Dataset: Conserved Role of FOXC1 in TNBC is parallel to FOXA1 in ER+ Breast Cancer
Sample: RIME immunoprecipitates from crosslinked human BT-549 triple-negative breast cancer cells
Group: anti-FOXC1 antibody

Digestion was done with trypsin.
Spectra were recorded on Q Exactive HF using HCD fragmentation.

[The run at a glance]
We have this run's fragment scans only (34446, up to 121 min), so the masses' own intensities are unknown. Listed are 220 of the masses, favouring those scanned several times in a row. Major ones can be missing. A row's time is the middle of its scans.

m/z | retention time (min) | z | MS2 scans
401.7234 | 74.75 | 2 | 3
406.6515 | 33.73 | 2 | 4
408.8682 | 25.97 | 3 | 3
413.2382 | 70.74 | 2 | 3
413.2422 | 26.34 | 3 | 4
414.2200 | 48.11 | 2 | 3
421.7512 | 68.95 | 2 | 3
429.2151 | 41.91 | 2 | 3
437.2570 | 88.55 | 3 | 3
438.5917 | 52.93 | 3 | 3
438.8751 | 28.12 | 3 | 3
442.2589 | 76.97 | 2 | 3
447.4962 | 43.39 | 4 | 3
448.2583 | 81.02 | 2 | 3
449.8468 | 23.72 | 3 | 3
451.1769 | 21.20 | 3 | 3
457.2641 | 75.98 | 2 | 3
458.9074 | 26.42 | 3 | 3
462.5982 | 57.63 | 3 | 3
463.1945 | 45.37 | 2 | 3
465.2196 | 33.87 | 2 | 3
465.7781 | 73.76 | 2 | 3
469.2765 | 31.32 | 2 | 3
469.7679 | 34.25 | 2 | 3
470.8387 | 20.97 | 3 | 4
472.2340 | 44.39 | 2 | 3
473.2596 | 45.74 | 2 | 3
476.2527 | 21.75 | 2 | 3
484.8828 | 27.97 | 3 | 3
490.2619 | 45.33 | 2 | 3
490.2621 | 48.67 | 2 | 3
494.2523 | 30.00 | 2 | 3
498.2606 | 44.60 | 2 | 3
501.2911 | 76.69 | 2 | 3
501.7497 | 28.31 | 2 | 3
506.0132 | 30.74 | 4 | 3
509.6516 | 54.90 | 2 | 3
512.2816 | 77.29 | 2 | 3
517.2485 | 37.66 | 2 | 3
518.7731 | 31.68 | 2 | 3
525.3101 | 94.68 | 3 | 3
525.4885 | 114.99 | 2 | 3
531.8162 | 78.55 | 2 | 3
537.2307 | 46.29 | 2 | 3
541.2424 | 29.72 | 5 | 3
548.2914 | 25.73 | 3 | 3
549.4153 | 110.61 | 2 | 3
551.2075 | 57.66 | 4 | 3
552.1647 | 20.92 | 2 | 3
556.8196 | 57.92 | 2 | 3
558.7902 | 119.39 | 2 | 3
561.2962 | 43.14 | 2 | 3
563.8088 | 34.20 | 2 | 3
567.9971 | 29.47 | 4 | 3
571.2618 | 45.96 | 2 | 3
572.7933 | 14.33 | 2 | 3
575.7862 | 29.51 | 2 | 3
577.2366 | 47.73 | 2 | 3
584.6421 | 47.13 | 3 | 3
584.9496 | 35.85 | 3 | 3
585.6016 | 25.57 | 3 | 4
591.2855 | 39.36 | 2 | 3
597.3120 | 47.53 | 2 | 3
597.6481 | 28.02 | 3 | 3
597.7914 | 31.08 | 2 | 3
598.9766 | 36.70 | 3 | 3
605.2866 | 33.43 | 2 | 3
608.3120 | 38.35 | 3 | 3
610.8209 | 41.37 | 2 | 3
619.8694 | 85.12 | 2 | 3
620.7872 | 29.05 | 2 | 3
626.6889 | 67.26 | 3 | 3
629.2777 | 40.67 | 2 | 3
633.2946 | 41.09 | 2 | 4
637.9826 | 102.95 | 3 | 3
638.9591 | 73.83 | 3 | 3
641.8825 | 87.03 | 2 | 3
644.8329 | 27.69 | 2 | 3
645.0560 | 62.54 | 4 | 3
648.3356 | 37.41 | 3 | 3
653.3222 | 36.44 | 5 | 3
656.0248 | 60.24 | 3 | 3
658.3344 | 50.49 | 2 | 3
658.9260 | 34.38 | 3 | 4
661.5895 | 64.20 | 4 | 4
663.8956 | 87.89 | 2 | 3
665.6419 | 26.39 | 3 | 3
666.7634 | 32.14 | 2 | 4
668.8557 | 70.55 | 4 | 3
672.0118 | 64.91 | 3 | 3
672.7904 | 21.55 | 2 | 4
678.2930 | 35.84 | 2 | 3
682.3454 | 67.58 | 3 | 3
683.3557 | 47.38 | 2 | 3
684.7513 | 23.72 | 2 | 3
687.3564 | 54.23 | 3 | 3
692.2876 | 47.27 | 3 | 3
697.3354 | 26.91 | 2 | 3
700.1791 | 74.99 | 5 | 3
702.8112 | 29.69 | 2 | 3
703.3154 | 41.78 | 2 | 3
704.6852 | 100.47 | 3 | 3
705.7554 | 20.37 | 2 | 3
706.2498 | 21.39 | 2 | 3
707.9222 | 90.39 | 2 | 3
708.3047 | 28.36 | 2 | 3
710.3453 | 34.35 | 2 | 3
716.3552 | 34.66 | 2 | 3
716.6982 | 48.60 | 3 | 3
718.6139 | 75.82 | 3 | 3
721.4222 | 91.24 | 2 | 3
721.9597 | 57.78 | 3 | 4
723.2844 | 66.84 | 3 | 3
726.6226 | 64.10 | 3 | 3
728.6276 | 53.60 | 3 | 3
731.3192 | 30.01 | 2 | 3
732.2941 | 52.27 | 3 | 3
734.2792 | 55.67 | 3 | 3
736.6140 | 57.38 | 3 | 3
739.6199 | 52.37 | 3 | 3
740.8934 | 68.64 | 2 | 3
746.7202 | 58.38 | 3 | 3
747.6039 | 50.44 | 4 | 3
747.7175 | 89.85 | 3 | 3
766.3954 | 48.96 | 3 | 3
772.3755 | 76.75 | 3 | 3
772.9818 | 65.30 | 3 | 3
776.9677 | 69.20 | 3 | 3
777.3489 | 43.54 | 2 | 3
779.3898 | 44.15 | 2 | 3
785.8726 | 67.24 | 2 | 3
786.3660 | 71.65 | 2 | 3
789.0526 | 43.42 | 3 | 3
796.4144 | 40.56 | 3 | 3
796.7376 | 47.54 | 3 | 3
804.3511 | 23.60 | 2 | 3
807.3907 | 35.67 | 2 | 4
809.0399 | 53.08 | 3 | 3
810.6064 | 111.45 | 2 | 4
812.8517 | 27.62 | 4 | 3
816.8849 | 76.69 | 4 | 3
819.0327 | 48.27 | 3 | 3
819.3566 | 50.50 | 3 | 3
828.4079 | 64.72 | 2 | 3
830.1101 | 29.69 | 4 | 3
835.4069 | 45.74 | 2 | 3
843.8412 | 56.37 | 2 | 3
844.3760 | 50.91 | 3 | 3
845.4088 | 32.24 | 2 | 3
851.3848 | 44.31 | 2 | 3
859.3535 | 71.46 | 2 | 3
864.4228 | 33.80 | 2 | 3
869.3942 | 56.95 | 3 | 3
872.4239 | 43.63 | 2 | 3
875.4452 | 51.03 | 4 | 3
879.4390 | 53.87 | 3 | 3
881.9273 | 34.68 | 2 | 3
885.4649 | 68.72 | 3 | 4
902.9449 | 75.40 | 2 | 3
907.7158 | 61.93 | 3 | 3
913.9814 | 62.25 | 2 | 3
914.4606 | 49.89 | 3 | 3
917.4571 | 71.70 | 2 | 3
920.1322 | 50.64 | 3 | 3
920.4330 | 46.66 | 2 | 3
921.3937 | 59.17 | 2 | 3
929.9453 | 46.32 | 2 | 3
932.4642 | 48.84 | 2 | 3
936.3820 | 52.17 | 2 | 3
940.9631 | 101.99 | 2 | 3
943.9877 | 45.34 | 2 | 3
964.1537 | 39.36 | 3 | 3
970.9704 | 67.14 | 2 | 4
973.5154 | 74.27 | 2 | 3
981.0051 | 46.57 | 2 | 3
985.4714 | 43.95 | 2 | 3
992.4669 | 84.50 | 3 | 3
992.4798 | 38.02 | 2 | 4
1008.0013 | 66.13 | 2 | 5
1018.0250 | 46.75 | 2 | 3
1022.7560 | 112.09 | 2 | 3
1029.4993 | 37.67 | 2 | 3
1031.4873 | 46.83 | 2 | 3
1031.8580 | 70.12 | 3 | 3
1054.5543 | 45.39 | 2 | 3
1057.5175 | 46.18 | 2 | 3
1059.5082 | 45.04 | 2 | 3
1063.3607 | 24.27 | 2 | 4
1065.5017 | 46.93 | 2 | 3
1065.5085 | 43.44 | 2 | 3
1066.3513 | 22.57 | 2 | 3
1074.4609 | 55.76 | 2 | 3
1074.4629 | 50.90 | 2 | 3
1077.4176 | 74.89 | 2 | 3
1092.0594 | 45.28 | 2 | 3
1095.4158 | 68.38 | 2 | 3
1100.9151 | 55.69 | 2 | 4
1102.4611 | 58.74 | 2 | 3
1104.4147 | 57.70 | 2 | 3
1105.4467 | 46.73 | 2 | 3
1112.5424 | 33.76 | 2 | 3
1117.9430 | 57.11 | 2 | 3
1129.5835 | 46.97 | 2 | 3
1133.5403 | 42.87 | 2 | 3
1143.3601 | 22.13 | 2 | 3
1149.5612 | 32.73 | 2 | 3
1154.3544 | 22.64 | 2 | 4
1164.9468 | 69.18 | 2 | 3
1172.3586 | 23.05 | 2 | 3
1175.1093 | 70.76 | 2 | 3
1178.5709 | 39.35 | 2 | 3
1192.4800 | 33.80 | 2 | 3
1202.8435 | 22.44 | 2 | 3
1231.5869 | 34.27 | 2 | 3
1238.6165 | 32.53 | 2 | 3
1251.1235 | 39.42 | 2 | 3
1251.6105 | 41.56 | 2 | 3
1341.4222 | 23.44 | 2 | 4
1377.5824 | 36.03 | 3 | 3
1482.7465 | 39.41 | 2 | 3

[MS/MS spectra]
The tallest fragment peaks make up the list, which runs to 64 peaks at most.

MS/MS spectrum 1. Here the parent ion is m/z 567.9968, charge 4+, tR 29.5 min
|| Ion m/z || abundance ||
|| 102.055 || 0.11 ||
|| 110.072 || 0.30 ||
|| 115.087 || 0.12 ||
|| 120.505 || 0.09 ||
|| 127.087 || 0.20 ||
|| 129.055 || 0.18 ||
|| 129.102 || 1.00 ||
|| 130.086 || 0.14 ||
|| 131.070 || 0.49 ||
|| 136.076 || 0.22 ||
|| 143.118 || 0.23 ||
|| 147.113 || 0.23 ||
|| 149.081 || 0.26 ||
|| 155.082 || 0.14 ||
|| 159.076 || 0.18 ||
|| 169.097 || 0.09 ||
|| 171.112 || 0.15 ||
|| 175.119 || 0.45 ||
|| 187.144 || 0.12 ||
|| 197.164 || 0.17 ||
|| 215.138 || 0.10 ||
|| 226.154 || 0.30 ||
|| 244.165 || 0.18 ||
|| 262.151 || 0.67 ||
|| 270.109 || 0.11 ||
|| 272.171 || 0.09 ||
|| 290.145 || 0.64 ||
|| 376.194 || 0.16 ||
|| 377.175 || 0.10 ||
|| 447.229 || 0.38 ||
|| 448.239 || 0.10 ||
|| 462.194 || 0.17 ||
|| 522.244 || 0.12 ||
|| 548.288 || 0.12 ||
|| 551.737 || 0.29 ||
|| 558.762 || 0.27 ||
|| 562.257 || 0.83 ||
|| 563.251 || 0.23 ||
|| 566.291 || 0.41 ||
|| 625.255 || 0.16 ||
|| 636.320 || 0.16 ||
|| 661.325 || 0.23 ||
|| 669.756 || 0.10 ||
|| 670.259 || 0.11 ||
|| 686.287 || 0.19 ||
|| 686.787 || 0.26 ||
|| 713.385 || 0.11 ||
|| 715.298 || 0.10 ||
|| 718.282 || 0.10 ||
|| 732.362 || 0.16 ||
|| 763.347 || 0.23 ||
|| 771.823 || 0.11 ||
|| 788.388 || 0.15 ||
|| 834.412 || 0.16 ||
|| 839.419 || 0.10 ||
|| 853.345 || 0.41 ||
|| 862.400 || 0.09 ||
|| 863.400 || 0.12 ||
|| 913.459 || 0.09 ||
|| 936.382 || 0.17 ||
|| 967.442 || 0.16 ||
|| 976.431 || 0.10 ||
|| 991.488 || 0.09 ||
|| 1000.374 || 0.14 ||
Best hit: APKPDGPGGGPGGSHM[Oxidation]GGNYGDDR
Probability correct: 0.90
Next best: none found
Protein: RNA-binding protein FUS (FUS, P35637)
Fragment assignments: 110.072 (Imm-H), 136.076 (Imm-Y), 169.097 (b2), 175.119 (y1), 270.109 (internal PDG), 290.145 (y2), 462.194 (y4), 548.288 (b6-H2O), 566.291 (b6), 625.255 (y5), 669.756 (y13++), 670.259 (y13++ isotope), 686.287 (y14-CH4SO++), 686.787 (y14-CH4SO++ isotope), 718.282 (y14++), 834.412 (b10), 853.345 (y8), 913.459 (b11-H2O), 936.382 (y9-CH4SO), 1000.374 (y9)

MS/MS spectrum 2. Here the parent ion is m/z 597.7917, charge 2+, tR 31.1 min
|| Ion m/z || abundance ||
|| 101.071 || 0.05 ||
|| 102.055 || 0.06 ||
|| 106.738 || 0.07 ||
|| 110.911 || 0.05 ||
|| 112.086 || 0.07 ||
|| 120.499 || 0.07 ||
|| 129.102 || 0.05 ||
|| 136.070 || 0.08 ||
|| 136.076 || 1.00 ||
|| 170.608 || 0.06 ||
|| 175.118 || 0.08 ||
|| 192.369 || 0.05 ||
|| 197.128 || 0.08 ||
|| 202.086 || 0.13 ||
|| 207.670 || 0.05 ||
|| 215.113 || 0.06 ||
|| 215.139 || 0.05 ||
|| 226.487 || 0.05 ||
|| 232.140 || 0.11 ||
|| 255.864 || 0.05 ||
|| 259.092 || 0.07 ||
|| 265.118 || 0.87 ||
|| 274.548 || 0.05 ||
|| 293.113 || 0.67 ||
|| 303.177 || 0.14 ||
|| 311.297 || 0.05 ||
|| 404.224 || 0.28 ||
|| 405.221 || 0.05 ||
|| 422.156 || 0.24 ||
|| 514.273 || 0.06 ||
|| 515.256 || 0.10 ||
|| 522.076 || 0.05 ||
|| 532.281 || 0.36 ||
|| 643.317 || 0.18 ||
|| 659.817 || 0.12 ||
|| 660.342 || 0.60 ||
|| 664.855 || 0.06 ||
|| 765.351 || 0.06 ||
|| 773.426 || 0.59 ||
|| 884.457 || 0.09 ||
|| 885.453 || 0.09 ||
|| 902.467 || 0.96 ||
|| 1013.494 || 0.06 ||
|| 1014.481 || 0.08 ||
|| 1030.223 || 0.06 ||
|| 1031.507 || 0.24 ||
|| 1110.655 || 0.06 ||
Best hit: YEELQQTAGR
Probability correct: 0.99
Next best: none found
Protein: Keratin, type II cytoskeletal 5 (KRT5, P13647) (or a close relative), a common contaminant
Fragment assignments: 101.071 (Imm-Q), 102.055 (Imm-E), 112.086 (Imm-R-NH3), 136.076 (Imm-Y), 175.118 (y1), 215.113 (y2-NH3), 232.140 (y2), 259.092 (internal EE), 265.118 (a2), 293.113 (b2), 303.177 (y3), 404.224 (y4), 422.156 (b3), 514.273 (y5-H2O), 515.256 (y5-NH3), 532.281 (y5), 643.317 (y6-NH3), 660.342 (y6), 773.426 (y7), 884.457 (y8-H2O), 885.453 (y8-H2O isotope), 902.467 (y8), 1013.494 (y9-H2O), 1014.481 (y9-NH3), 1031.507 (y9)

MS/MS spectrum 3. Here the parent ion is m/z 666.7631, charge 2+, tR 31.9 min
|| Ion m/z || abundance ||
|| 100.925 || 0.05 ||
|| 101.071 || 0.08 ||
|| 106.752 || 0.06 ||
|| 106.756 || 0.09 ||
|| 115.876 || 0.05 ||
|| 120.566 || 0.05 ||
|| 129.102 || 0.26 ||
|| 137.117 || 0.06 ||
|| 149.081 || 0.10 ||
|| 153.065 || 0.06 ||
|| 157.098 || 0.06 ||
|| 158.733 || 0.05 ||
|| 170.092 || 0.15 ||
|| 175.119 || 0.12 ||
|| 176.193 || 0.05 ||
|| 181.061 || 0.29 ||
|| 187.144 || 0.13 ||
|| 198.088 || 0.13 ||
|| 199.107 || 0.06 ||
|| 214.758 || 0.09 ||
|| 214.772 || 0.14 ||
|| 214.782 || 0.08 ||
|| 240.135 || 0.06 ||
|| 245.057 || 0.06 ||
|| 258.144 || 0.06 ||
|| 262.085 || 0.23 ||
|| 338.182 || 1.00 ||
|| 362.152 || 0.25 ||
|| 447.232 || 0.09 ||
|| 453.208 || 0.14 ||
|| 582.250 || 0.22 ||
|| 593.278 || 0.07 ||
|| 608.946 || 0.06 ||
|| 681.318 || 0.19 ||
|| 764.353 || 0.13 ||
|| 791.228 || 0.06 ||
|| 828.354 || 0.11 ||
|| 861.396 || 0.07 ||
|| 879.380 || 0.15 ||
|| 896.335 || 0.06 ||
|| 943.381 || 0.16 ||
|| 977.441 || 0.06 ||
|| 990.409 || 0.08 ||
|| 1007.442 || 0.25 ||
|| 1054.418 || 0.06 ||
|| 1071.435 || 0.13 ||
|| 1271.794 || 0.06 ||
Best hit: NM[Oxidation]QDM[Oxidation]VEDYR
Probability correct: 0.99
Next best: none found
Protein: Keratin, type II cytoskeletal 1 (KRT1, P04264) (or a close relative), a common contaminant
Fragment assignments: 101.071 (Imm-Q), 175.119 (y1), 198.088 (b2-CH4SO), 245.057 (b2-NH3), 262.085 (b2), 338.182 (y2), 362.152 (a3), 453.208 (y3), 582.250 (y4), 681.318 (y5), 764.353 (y6-CH4SO), 828.354 (y6), 879.380 (y7-CH4SO), 943.381 (y7), 1007.442 (y8-CH4SO), 1054.418 (y8-NH3), 1071.435 (y8)

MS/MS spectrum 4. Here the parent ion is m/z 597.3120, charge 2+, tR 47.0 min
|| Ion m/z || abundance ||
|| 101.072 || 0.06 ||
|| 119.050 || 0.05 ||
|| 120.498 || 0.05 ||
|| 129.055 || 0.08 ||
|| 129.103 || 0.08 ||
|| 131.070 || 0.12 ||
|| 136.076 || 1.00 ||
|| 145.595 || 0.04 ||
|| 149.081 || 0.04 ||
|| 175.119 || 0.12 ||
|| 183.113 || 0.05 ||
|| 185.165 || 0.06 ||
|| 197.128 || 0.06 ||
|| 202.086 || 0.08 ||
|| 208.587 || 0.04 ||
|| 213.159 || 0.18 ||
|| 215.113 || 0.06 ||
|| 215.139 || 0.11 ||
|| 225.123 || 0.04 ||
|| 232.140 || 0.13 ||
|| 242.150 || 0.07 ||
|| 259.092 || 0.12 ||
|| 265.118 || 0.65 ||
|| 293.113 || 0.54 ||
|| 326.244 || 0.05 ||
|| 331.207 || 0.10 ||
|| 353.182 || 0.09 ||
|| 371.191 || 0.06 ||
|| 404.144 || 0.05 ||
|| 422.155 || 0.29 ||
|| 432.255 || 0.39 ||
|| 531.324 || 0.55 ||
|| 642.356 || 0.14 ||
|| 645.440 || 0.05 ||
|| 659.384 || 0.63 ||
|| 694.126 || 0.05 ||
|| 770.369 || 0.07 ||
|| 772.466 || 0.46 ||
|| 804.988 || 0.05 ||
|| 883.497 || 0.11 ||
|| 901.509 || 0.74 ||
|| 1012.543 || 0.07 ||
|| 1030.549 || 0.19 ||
Best hit: YEELQVTVGR
Probability correct: 0.99
Next best: none found
Protein: Keratin, type II cytoskeletal 2 epidermal (KRT2, P35908) (or a close relative), a common contaminant
Fragment assignments: 101.072 (Imm-Q), 136.076 (Imm-Y), 175.119 (y1), 215.113 (y2-NH3), 232.140 (y2), 242.150 (internal LQ), 259.092 (internal EE), 265.118 (a2), 293.113 (b2), 331.207 (y3), 353.182 (internal ELQ-H2O), 371.191 (internal ELQ), 404.144 (b3-H2O), 422.155 (b3), 432.255 (y4), 531.324 (y5), 642.356 (y6-NH3), 659.384 (y6), 772.466 (y7), 883.497 (y8-H2O), 901.509 (y8), 1012.543 (y9-H2O), 1030.549 (y9)

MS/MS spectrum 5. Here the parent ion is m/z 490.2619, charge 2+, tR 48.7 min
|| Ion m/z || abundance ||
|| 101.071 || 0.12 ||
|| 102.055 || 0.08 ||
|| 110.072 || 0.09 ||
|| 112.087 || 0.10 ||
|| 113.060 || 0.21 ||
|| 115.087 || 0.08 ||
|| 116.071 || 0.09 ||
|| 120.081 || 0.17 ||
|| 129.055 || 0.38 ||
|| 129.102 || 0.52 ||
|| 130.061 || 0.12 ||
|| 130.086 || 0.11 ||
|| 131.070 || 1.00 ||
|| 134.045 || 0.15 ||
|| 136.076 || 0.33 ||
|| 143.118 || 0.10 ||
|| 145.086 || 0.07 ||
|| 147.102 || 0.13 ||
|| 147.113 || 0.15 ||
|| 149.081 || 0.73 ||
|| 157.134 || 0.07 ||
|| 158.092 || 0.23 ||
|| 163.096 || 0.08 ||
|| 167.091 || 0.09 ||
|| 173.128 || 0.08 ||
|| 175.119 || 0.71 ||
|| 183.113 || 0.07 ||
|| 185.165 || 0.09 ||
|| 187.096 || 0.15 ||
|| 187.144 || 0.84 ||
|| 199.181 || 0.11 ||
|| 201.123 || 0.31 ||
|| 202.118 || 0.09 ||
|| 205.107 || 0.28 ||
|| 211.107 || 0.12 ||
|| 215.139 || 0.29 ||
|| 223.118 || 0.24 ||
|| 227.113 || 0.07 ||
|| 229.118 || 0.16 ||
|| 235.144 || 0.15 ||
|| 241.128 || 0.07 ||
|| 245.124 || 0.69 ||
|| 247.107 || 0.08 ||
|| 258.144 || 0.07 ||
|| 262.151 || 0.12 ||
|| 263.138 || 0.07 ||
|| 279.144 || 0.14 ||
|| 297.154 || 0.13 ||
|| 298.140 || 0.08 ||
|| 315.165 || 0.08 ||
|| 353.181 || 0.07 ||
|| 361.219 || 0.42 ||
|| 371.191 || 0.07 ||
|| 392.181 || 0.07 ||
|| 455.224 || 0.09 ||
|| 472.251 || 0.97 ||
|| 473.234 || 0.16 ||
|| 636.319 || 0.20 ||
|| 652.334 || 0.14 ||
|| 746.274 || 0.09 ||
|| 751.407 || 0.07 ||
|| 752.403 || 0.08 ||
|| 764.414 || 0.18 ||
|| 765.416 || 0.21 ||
Best hit: LSDVFGSVR
Probability correct: 0.90
Next best: none found
Protein: General transcription factor 3C polypeptide 4 (GTF3C4, Q9UKN8)
Fragment assignments: 112.087 (Imm-R-NH3), 120.081 (Imm-F), 158.092 (y1-NH3), 173.128 (a2), 175.119 (y1), 183.113 (b2-H2O), 201.123 (b2), 298.140 (b3-H2O), 361.219 (y3)

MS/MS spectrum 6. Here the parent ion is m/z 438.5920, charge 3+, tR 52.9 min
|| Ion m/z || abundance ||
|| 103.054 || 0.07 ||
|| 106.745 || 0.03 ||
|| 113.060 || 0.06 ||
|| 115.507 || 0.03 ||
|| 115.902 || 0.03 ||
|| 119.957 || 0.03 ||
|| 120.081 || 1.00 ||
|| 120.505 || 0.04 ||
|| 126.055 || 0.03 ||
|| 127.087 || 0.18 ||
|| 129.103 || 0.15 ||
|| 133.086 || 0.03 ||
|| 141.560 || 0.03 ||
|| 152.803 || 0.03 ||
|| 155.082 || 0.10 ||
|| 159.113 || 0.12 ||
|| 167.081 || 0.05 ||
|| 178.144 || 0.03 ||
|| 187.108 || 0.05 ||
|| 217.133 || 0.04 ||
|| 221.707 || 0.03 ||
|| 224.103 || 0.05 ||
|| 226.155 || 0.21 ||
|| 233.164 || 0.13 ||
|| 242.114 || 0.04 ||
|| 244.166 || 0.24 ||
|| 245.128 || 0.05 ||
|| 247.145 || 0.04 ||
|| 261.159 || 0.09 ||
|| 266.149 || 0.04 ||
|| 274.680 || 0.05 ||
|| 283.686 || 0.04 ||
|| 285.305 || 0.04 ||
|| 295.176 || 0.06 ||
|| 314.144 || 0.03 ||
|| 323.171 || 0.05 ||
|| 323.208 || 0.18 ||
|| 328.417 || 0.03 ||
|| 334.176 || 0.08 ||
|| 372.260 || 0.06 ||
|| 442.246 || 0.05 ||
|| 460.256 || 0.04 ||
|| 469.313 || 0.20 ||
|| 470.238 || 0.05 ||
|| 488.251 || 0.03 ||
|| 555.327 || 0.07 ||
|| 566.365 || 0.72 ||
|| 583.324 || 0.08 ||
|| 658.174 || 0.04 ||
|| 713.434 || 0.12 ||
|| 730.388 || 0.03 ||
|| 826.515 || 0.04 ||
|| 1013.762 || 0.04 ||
Best hit: GPSVFLFPPKPK
Probability correct: 0.98
Next best: none found
Protein: Immunoglobulin heavy constant gamma 2 (IGHG2, P01859) (or a close relative)
Fragment assignments: 120.081 (Imm-F), 127.087 (a2), 129.103 (y1-H2O), 155.082 (b2), 159.113 (internal SV-CO), 187.108 (internal SV), 217.133 (internal FP-CO), 224.103 (b3-H2O), 226.155 (y2-H2O), 233.164 (internal FL-CO), 242.114 (b3), 244.166 (y2), 245.128 (internal FP), 247.145 (internal VF), 261.159 (internal FL), 283.686 (y5++), 323.171 (b4-H2O), 323.208 (internal PPK), 334.176 (internal SVF), 372.260 (y3), 460.256 (a5), 469.313 (y4), 470.238 (b5-H2O), 488.251 (b5), 566.365 (y5), 583.324 (b6-H2O), 713.434 (y6), 730.388 (b7-H2O), 826.515 (y7)

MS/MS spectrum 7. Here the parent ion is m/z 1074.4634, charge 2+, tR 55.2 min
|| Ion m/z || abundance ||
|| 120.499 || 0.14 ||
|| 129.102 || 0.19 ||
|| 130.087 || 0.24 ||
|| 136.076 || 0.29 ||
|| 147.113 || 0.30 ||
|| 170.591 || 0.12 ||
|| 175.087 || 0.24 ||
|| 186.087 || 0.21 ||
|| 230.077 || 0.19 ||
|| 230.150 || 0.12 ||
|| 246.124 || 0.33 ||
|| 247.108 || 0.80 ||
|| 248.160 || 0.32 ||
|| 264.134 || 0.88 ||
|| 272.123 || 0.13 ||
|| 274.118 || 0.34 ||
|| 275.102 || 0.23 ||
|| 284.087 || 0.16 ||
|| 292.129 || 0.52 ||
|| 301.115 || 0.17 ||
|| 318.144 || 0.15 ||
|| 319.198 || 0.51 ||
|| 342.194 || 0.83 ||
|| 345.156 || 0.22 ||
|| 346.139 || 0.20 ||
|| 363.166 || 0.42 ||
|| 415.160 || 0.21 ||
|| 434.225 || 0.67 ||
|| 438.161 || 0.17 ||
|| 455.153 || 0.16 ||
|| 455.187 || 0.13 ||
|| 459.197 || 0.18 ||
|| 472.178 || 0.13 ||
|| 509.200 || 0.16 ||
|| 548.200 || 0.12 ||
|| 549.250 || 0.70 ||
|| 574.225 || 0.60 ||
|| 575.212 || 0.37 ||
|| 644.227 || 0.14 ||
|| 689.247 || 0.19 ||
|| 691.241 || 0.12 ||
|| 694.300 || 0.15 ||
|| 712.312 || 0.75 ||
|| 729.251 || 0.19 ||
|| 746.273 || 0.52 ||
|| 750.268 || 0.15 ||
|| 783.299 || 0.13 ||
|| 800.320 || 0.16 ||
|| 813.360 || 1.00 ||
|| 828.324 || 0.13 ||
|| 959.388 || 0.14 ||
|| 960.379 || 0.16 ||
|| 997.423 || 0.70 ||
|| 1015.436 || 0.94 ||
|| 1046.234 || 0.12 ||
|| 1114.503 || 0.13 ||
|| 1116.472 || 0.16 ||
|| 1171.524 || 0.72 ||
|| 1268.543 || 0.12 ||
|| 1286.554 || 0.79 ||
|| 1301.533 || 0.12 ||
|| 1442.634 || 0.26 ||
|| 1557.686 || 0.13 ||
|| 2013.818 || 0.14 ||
Best hit: QYANDNGVDGVW[Oxidation]TYDDATK
Probability correct: 0.90
Next best: none found
Protein: Immunoglobulin G-binding protein G (spg, P06654, Streptococcus sp.), a common contaminant
Fragment assignments: 129.102 (y1-H2O), 130.087 (y1-NH3), 136.076 (Imm-Y), 147.113 (y1), 186.087 (internal AN), 230.077 (internal ND), 230.150 (y2-H2O), 248.160 (y2), 264.134 (a2), 272.123 (internal GVD), 274.118 (b2-H2O), 275.102 (b2-NH3), 292.129 (b2), 301.115 (internal AND), 319.198 (y3), 345.156 (b3-H2O), 346.139 (b3-NH3), 363.166 (b3), 434.225 (y4), 459.197 (b4-H2O), 549.250 (y5), 574.225 (b5-H2O), 575.212 (b5-NH3), 689.247 (b6-NH3), 694.300 (y6-H2O), 712.312 (y6), 746.273 (b7-NH3), 813.360 (y7), 959.388 (b9-H2O), 997.423 (y8-H2O), 1015.436 (y8), 1114.503 (y9), 1171.524 (y10), 1268.543 (y11-H2O), 1286.554 (y11), 1442.634 (y13)

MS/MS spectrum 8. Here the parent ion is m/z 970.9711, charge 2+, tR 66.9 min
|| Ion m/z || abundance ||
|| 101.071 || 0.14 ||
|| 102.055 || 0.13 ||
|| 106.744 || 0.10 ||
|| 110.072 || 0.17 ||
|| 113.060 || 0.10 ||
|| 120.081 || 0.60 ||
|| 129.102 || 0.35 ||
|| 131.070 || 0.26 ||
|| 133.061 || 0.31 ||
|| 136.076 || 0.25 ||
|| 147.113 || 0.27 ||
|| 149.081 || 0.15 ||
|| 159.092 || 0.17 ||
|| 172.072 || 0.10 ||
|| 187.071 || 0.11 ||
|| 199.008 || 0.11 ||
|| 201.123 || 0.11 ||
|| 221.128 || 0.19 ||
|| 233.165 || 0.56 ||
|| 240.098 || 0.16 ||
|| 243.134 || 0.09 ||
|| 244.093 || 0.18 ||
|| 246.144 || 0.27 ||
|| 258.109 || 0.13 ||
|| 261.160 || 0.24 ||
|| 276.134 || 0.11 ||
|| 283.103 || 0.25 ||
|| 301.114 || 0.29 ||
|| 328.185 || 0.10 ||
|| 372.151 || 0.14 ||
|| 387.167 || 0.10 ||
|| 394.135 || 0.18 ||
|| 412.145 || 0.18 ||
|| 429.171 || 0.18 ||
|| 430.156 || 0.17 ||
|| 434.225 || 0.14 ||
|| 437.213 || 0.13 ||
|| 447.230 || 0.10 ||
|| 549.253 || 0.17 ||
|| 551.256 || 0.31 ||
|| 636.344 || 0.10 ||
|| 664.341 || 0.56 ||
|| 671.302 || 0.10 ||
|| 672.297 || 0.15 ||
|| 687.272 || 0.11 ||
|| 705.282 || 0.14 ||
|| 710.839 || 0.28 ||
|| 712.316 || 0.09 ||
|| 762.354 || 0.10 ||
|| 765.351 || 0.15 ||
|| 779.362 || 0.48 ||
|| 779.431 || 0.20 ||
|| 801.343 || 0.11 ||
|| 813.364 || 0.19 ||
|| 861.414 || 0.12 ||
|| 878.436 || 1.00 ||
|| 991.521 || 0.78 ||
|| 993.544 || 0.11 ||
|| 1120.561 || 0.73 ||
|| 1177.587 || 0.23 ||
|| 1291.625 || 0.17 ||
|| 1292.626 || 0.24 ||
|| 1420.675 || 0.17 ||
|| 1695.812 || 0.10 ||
Best hit: LGEHNIDVLEGNEQFIN
Probability correct: 0.99
Next best: none found
Protein: Trypsin (P00761, Sus scrofa), a common contaminant
Fragment assignments: 101.071 (Imm-Q), 102.055 (Imm-E), 110.072 (Imm-H), 120.081 (Imm-F), 133.061 (y1), 172.072 (internal GN), 187.071 (internal GE), 233.165 (internal FI-CO), 240.098 (internal EQ-H2O), 243.134 (internal LE), 244.093 (internal NE), 246.144 (y2), 258.109 (internal EQ), 261.160 (internal FI), 276.134 (internal QF), 283.103 (internal EGN-H2O), 301.114 (internal EGN), 328.185 (internal IDV), 372.151 (internal NEQ), 429.171 (internal GNEQ), 430.156 (internal EGNE), 437.213 (b4), 551.256 (b5), 636.344 (a6), 664.341 (b6), 710.839 (b13++), 779.362 (b7), 861.414 (b8-NH3), 878.436 (b8), 991.521 (b9), 1120.561 (b10), 1177.587 (b11), 1291.625 (b12), 1292.626 (b12 isotope), 1420.675 (b13), 1695.812 (b15)

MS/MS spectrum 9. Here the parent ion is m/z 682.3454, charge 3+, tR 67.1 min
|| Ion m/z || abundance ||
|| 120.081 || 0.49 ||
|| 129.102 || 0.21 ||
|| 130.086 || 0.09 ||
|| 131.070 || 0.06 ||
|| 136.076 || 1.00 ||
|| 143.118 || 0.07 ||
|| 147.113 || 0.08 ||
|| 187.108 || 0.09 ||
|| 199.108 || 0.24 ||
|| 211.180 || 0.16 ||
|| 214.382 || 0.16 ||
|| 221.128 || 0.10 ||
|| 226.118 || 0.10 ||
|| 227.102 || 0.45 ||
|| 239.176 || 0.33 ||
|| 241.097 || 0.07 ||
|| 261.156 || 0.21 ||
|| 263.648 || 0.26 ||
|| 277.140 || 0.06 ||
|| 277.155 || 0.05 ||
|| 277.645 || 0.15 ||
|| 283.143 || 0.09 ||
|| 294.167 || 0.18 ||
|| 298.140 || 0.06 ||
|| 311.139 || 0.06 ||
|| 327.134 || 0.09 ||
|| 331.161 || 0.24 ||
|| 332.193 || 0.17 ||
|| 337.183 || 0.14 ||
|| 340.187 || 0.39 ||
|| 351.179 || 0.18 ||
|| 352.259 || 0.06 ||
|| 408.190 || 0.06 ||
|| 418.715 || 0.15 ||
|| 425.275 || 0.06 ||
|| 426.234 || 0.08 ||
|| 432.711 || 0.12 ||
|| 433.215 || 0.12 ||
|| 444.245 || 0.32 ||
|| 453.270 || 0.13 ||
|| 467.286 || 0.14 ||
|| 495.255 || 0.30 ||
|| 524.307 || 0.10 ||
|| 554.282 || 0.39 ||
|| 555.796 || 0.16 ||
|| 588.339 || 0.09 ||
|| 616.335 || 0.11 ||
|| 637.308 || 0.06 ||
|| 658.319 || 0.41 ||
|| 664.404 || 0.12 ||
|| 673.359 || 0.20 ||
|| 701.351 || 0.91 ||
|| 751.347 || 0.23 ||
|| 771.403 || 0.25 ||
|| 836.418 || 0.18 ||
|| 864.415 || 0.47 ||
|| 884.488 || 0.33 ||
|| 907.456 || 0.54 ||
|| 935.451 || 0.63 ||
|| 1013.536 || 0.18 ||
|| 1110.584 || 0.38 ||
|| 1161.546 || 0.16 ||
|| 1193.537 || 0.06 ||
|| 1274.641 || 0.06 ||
Best hit: RHPYFYAPELLYYANK
Probability correct: 0.99
Next best: none found
Protein: Albumin (ALB, P02769, Bos taurus), a common contaminant
Fragment assignments: 120.081 (Imm-F), 129.102 (y1-H2O), 130.086 (y1-NH3), 136.076 (Imm-Y), 147.113 (y1), 187.108 (b3-H2O++), 199.108 (internal PE-CO), 227.102 (internal PE), 261.156 (y2), 277.140 (b2-NH3), 277.155 (internal LY), 277.645 (b4++), 283.143 (internal YF-CO), 294.167 (b2), 298.140 (internal APE), 311.139 (internal YF), 327.134 (internal YY), 332.193 (y3), 340.187 (internal PEL), 351.179 (b5++), 408.190 (internal PYF), 432.711 (b6++), 433.215 (b6++ isotope), 453.270 (internal PELL), 495.255 (y4), 554.282 (b4), 555.796 (y9++), 616.335 (internal PELLY), 658.319 (y5), 673.359 (a5), 701.351 (b5), 771.403 (y6), 836.418 (a6), 864.415 (b6), 884.488 (y7), 907.456 (a7), 935.451 (b7), 1013.536 (y8), 1110.584 (y9), 1161.546 (b9), 1274.641 (b10)

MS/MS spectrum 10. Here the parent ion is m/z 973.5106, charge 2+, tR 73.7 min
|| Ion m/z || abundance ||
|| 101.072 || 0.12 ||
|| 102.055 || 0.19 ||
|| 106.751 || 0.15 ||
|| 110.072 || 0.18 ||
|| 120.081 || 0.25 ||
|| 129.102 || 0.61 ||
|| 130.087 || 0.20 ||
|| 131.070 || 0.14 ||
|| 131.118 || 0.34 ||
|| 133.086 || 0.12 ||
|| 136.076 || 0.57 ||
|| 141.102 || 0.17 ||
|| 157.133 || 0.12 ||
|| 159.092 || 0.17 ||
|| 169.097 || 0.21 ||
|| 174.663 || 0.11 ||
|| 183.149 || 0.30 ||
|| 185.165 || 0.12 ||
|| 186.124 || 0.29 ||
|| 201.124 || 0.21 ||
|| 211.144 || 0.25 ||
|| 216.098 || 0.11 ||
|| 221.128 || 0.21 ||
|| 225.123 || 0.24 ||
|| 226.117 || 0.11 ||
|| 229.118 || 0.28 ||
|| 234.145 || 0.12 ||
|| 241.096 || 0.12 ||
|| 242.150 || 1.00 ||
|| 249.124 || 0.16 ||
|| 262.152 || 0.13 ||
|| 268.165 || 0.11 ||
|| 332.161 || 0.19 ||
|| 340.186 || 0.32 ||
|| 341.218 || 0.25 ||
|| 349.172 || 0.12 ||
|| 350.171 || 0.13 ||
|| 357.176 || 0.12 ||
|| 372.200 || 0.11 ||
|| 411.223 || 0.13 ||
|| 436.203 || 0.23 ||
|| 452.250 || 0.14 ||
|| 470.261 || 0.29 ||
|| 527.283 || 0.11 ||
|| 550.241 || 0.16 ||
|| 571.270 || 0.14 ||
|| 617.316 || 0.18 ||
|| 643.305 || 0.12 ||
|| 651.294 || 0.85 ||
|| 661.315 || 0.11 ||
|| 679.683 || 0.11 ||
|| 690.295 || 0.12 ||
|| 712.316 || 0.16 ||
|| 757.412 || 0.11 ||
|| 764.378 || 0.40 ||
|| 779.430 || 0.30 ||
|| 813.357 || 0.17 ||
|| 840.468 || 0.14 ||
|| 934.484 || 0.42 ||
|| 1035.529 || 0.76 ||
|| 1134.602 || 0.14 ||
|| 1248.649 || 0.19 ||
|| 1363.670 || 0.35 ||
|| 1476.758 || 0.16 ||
Best hit: LQVELDNVTGLLSQSDSK
Probability correct: 0.99
Next best: none found
Protein: Myosin-9 (MYH9, P35579)
Fragment assignments: 101.072 (Imm-Q), 102.055 (Imm-E), 129.102 (y1-H2O), 130.087 (y1-NH3), 225.123 (b2-NH3), 234.145 (y2), 242.150 (b2), 341.218 (b3), 349.172 (y3), 357.176 (internal QVE), 436.203 (y4), 452.250 (b4-H2O), 470.261 (b4), 651.294 (y6), 764.378 (y7), 934.484 (y9), 1035.529 (y10), 1134.602 (y11), 1248.649 (y12), 1363.670 (y13), 1476.758 (y14)

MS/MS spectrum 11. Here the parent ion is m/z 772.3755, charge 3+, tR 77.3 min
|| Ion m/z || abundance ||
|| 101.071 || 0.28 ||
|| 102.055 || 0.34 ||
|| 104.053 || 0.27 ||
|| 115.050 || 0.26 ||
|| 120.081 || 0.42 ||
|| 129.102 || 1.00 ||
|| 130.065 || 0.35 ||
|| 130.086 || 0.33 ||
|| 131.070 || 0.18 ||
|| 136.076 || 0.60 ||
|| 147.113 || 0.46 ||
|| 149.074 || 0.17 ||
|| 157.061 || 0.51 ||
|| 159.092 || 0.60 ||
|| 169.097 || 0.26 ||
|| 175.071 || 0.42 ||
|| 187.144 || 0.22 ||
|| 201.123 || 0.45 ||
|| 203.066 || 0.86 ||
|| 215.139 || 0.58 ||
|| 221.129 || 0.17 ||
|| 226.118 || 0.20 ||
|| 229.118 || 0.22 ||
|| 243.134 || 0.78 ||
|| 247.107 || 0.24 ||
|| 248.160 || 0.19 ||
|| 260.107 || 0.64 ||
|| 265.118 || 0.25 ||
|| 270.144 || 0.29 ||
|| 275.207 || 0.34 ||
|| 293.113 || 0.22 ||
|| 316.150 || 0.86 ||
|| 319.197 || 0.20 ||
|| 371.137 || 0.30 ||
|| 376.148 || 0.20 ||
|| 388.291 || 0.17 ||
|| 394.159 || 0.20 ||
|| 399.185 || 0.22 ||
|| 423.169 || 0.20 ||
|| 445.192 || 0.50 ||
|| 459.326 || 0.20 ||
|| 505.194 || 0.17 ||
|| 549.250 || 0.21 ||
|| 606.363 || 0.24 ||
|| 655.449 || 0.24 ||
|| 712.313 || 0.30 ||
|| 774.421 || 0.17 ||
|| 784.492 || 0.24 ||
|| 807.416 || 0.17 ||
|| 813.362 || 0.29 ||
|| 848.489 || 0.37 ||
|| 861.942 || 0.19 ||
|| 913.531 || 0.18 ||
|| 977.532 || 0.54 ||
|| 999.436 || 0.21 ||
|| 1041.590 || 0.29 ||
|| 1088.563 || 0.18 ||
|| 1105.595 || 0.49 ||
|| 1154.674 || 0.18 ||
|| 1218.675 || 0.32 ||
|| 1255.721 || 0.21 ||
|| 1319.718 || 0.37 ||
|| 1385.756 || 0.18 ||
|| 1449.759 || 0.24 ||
Best hit: SDLEMQYETLQEELM[Oxidation]ALKK
Probability correct: 0.99
Next best: none found
Protein: Keratin, type I cytoskeletal 9 (KRT9, P35527) (or a close relative), a common contaminant
Fragment assignments: 101.071 (Imm-Q), 102.055 (Imm-E), 104.053 (Imm-M), 129.102 (y1-H2O), 130.086 (y1-NH3), 136.076 (Imm-Y), 147.113 (y1), 175.071 (a2), 203.066 (b2), 275.207 (y2), 316.150 (b3), 376.148 (internal YET-H2O), 388.291 (y3), 394.159 (internal YET), 423.169 (internal MQY), 445.192 (b4), 459.326 (y4), 606.363 (y5), 655.449 (y6-CH4SO), 784.492 (y7-CH4SO), 848.489 (y7), 913.531 (y8-CH4SO), 977.532 (y8), 1041.590 (y9-CH4SO), 1088.563 (y9-NH3), 1105.595 (y9), 1154.674 (y10-CH4SO), 1218.675 (y10), 1255.721 (y11-CH4SO), 1319.718 (y11)

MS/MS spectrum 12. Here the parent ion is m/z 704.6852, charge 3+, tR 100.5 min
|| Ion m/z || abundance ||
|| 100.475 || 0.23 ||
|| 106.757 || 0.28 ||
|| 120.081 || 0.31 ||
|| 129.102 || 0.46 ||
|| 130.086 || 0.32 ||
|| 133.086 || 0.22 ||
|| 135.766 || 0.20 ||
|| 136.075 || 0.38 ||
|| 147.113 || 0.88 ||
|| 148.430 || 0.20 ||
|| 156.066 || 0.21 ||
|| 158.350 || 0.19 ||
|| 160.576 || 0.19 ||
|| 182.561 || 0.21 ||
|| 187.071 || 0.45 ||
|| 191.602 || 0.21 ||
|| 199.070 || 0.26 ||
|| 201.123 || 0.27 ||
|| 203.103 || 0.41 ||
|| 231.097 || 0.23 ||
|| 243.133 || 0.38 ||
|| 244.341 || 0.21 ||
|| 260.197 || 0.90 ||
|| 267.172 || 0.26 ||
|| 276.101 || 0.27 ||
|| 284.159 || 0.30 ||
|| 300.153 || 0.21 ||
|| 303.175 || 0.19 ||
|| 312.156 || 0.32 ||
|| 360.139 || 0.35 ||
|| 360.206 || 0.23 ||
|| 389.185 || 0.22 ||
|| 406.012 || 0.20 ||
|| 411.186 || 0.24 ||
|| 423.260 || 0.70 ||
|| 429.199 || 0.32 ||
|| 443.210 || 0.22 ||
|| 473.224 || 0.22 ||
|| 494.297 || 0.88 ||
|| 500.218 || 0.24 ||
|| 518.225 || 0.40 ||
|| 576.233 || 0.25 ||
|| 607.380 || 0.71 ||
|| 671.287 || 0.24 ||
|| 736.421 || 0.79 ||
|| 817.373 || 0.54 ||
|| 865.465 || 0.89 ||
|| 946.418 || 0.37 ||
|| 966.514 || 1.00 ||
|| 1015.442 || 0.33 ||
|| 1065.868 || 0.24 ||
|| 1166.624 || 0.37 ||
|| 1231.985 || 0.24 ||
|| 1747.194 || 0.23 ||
Best hit: ADLEM[Oxidation]QIESLTEELAYLK
Probability correct: 0.99
Next best: none found
Protein: Keratin, type I cytoskeletal 10 (KRT10, P13645) (or a close relative), a common contaminant
Fragment assignments: 129.102 (y1-H2O), 130.086 (y1-NH3), 136.075 (Imm-Y), 147.113 (y1), 187.071 (b2), 201.123 (internal SL), 203.103 (internal TE-CO), 231.097 (internal TE), 243.133 (internal LE), 260.197 (y2), 276.101 (internal M[Oxidation]Q), 300.153 (b3), 360.139 (internal TEE), 360.206 (y6-NH3++), 389.185 (internal M[Oxidation]QI), 411.186 (b4-H2O), 423.260 (y3), 429.199 (b4), 443.210 (internal EELA), 473.224 (internal LTEE), 494.297 (y4), 518.225 (internal LEM[Oxidation]Q), 576.233 (b5), 607.380 (y5), 736.421 (y6), 817.373 (b7), 865.465 (y7), 946.418 (b8), 966.514 (y8), 1015.442 (b9-H2O), 1166.624 (y10)

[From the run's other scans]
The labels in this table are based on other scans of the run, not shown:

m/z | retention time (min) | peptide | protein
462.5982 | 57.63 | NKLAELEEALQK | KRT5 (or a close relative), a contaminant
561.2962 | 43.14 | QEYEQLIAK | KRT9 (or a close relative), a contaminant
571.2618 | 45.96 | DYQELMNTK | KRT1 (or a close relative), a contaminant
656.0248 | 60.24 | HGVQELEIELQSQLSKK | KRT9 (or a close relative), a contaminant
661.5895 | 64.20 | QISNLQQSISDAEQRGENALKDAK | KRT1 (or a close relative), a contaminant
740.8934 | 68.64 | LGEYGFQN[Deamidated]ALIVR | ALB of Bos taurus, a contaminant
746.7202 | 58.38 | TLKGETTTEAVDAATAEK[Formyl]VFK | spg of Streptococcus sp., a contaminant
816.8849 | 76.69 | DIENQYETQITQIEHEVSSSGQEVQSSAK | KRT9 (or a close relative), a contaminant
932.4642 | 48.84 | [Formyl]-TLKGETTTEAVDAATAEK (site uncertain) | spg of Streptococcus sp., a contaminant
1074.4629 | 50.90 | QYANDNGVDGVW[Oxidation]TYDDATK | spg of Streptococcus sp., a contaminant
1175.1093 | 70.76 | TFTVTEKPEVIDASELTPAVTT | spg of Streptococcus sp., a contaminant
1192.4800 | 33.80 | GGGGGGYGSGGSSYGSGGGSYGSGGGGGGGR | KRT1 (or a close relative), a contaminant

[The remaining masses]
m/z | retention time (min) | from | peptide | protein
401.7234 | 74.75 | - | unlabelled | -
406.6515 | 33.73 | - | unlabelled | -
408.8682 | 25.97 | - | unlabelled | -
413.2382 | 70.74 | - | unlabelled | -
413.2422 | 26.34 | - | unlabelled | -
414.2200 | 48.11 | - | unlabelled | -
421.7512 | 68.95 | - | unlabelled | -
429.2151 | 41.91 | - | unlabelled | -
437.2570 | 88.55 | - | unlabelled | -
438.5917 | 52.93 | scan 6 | GPSVFLFPPKPK | IGHG2 (or a close relative)
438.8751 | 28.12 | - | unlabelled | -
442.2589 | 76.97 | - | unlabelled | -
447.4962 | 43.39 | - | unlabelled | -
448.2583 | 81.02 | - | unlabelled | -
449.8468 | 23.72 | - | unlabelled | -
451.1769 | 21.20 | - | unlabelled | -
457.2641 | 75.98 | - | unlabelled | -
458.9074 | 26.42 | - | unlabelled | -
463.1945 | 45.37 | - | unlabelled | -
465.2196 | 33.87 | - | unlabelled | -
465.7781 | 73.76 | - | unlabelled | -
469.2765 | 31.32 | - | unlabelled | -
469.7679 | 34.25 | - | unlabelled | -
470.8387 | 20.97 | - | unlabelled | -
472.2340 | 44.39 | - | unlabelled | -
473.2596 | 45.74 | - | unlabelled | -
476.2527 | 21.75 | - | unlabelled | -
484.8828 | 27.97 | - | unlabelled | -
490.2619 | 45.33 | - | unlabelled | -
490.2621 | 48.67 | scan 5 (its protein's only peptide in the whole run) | LSDVFGSVR | GTF3C4 (rests on one peptide)
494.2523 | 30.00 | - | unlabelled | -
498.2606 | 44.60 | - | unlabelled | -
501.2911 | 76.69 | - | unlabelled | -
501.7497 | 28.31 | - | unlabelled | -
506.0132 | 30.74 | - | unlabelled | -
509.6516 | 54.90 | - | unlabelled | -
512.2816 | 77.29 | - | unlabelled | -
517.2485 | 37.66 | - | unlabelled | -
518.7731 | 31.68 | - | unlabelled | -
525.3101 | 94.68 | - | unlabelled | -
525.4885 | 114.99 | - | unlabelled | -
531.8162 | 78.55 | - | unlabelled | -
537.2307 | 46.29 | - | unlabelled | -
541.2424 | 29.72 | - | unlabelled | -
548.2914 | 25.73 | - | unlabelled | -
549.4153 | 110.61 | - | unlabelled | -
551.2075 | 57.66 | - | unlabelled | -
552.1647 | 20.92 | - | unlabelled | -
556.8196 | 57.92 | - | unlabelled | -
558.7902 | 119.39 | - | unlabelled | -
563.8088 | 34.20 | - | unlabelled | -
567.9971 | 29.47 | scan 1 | APKPDGPGGGPGGSHM[Oxidation]GGNYGDDR | FUS
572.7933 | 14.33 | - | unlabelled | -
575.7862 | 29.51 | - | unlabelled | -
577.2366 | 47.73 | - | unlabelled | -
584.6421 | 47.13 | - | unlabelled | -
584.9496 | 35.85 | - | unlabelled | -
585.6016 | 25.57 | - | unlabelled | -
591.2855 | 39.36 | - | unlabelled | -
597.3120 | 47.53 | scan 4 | YEELQVTVGR | KRT2 (or a close relative), a contaminant
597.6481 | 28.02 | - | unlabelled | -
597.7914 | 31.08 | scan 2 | YEELQQTAGR | KRT5 (or a close relative), a contaminant
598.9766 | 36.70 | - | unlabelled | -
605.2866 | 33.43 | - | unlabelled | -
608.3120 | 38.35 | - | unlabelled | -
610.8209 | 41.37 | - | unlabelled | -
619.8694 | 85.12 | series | likely a PEG-type polymer or detergent, one of a series with steps of C2H4O | -
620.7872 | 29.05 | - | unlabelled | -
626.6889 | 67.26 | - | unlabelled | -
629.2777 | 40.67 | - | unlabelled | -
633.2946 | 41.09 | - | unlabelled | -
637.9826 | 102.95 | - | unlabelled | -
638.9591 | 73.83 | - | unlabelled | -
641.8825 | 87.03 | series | likely a PEG-type polymer or detergent, one of a series with steps of C2H4O | -
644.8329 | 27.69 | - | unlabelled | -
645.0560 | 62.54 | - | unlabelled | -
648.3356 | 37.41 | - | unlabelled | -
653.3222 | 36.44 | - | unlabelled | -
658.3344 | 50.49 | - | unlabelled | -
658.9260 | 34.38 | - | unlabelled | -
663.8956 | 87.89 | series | likely a PEG-type polymer or detergent, one of a series with steps of C2H4O | -
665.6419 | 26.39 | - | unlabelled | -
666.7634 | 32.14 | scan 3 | NM[Oxidation]QDM[Oxidation]VEDYR | KRT1 (or a close relative), a contaminant
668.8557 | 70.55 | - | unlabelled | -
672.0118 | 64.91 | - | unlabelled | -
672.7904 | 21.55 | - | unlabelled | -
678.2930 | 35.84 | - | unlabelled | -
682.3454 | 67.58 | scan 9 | RHPYFYAPELLYYANK | ALB of Bos taurus, a contaminant
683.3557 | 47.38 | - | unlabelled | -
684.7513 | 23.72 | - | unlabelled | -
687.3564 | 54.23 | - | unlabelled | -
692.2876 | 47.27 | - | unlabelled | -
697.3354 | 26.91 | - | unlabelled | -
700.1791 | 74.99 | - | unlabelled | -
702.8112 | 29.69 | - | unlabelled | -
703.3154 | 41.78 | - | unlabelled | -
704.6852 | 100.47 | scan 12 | ADLEM[Oxidation]QIESLTEELAYLK | KRT10 (or a close relative), a contaminant
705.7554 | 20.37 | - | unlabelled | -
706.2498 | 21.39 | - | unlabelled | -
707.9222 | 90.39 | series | likely a PEG-type polymer or detergent, one of a series with steps of C2H4O | -
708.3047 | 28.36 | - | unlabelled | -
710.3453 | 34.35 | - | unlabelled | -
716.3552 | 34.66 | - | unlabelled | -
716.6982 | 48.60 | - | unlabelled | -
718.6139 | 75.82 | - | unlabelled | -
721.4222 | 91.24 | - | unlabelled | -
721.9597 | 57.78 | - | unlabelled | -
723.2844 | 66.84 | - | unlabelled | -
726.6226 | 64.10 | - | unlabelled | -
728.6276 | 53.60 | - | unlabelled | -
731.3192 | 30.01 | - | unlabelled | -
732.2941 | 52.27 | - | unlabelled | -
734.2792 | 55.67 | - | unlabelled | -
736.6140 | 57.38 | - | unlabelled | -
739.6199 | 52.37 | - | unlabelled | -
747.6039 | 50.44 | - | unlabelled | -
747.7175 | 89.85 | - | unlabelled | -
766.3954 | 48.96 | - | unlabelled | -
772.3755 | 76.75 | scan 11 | SDLEMQYETLQEELM[Oxidation]ALKK | KRT9 (or a close relative), a contaminant
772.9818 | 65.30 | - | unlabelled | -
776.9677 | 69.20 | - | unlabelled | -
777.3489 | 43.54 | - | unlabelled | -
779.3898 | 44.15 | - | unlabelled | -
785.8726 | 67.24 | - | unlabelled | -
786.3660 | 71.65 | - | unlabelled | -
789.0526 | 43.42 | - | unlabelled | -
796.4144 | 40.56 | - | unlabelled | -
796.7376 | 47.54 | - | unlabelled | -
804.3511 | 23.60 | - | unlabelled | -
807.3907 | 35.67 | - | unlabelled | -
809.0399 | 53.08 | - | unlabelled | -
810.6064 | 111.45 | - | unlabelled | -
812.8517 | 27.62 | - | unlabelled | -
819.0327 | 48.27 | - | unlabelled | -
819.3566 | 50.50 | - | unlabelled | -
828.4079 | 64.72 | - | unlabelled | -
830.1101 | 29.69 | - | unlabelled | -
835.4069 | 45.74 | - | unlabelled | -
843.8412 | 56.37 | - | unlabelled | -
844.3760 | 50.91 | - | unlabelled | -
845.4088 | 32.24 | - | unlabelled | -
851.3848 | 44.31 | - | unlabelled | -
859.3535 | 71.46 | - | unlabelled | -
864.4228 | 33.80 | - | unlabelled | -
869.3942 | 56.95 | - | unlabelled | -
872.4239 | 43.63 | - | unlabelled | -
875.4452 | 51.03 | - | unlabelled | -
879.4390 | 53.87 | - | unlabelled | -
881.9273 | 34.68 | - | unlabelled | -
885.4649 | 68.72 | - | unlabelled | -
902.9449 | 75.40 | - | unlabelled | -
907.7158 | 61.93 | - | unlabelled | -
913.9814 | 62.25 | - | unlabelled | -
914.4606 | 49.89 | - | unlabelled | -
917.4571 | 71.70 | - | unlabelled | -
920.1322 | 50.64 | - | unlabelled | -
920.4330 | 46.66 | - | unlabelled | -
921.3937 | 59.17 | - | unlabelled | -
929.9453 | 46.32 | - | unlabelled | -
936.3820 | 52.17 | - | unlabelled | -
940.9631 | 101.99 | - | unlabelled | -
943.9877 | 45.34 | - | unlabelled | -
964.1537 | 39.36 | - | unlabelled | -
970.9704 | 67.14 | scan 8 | LGEHNIDVLEGNEQFIN | Trypsin (P00761) of Sus scrofa, a contaminant
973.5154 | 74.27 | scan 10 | LQVELDNVTGLLSQSDSK | MYH9
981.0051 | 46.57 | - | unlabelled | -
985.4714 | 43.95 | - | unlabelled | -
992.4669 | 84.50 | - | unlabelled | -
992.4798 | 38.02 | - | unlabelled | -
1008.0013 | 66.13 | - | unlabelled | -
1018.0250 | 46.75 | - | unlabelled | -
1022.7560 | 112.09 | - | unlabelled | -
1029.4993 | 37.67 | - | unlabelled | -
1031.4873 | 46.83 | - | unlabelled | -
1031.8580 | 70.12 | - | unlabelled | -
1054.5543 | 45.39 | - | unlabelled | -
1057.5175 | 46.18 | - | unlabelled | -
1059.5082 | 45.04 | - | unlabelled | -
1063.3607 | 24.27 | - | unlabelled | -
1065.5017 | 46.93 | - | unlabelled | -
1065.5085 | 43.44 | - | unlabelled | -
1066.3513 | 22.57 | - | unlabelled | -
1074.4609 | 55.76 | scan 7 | QYANDNGVDGVW[Oxidation]TYDDATK | spg of Streptococcus sp., a contaminant
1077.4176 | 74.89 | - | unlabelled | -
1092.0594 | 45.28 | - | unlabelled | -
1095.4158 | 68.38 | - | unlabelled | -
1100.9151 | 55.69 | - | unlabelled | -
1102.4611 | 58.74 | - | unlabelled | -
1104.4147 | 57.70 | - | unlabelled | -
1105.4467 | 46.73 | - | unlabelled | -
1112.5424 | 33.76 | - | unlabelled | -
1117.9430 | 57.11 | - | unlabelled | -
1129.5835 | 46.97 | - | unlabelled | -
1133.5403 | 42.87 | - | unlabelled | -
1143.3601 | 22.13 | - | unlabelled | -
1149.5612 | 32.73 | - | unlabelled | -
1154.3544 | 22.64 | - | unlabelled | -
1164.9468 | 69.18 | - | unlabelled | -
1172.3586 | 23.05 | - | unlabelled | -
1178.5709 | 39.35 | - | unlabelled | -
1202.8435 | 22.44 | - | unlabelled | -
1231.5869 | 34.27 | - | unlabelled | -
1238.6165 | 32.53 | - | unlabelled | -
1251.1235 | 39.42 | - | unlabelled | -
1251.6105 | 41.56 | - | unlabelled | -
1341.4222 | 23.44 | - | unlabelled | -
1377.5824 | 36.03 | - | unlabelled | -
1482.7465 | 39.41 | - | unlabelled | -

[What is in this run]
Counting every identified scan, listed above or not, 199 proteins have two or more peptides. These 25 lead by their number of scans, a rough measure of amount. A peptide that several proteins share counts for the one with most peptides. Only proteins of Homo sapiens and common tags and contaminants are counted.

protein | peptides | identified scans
Immunoglobulin G-binding protein G (spg, P06654, Streptococcus sp.), a common contaminant | 70 | 582
Keratin, type II cytoskeletal 1 (KRT1, P04264), a common contaminant | 70 | 217
Keratin, type I cytoskeletal 9 (KRT9, P35527), a common contaminant | 49 | 169
Keratin, type I cytoskeletal 10 (KRT10, P13645), a common contaminant | 40 | 123
Keratin, type II cytoskeletal 2 epidermal (KRT2, P35908), a common contaminant | 40 | 94
Forkhead box protein C1 (FOXC1, Q12948) | 32 | 65
Albumin (ALB, P02769, Bos taurus), a common contaminant | 23 | 64
Vimentin (VIM, P08670) | 28 | 43
Heterogeneous nuclear ribonucleoproteins A2/B1 (HNRNPA2B1, P22626) | 20 | 29
Actin, cytoplasmic 2 (ACTG1, P63261) (or a close relative) | 16 | 29
Keratin, type II cytoskeletal 5 (KRT5, P13647), a common contaminant | 17 | 25
Prelamin-A/C (LMNA, P02545) | 21 | 24
Keratin, type I cytoskeletal 14 (KRT14, P02533), a common contaminant | 15 | 22
Trypsin (P00761, Sus scrofa), a common contaminant | 6 | 20
Heterogeneous nuclear ribonucleoprotein K (HNRNPK, P61978) | 12 | 19
Desmoplakin (DSP, P15924) | 17 | 18
Keratin, type I cytoskeletal 16 (KRT16, P08779), a common contaminant | 11 | 18
Immunoglobulin heavy constant gamma 2 (IGHG2, P01859) | 4 | 18
Heat shock cognate 71 kDa protein (HSPA8, P11142) | 14 | 16
Alpha-2-macroglobulin (A2M, Q7SIH1, Bos taurus), a common contaminant | 14 | 16
Heterogeneous nuclear ribonucleoprotein A1 (HNRNPA1, P09651) | 11 | 15
Filamin-A (FLNA, P21333) | 14 | 14
Matrin-3 (MATR3, P43243) | 11 | 14
Tubulin beta-3 chain (TUBB3, Q13509) | 9 | 14
Tubulin alpha-1A chain (TUBA1A, Q71U36) (or a close relative) | 7 | 14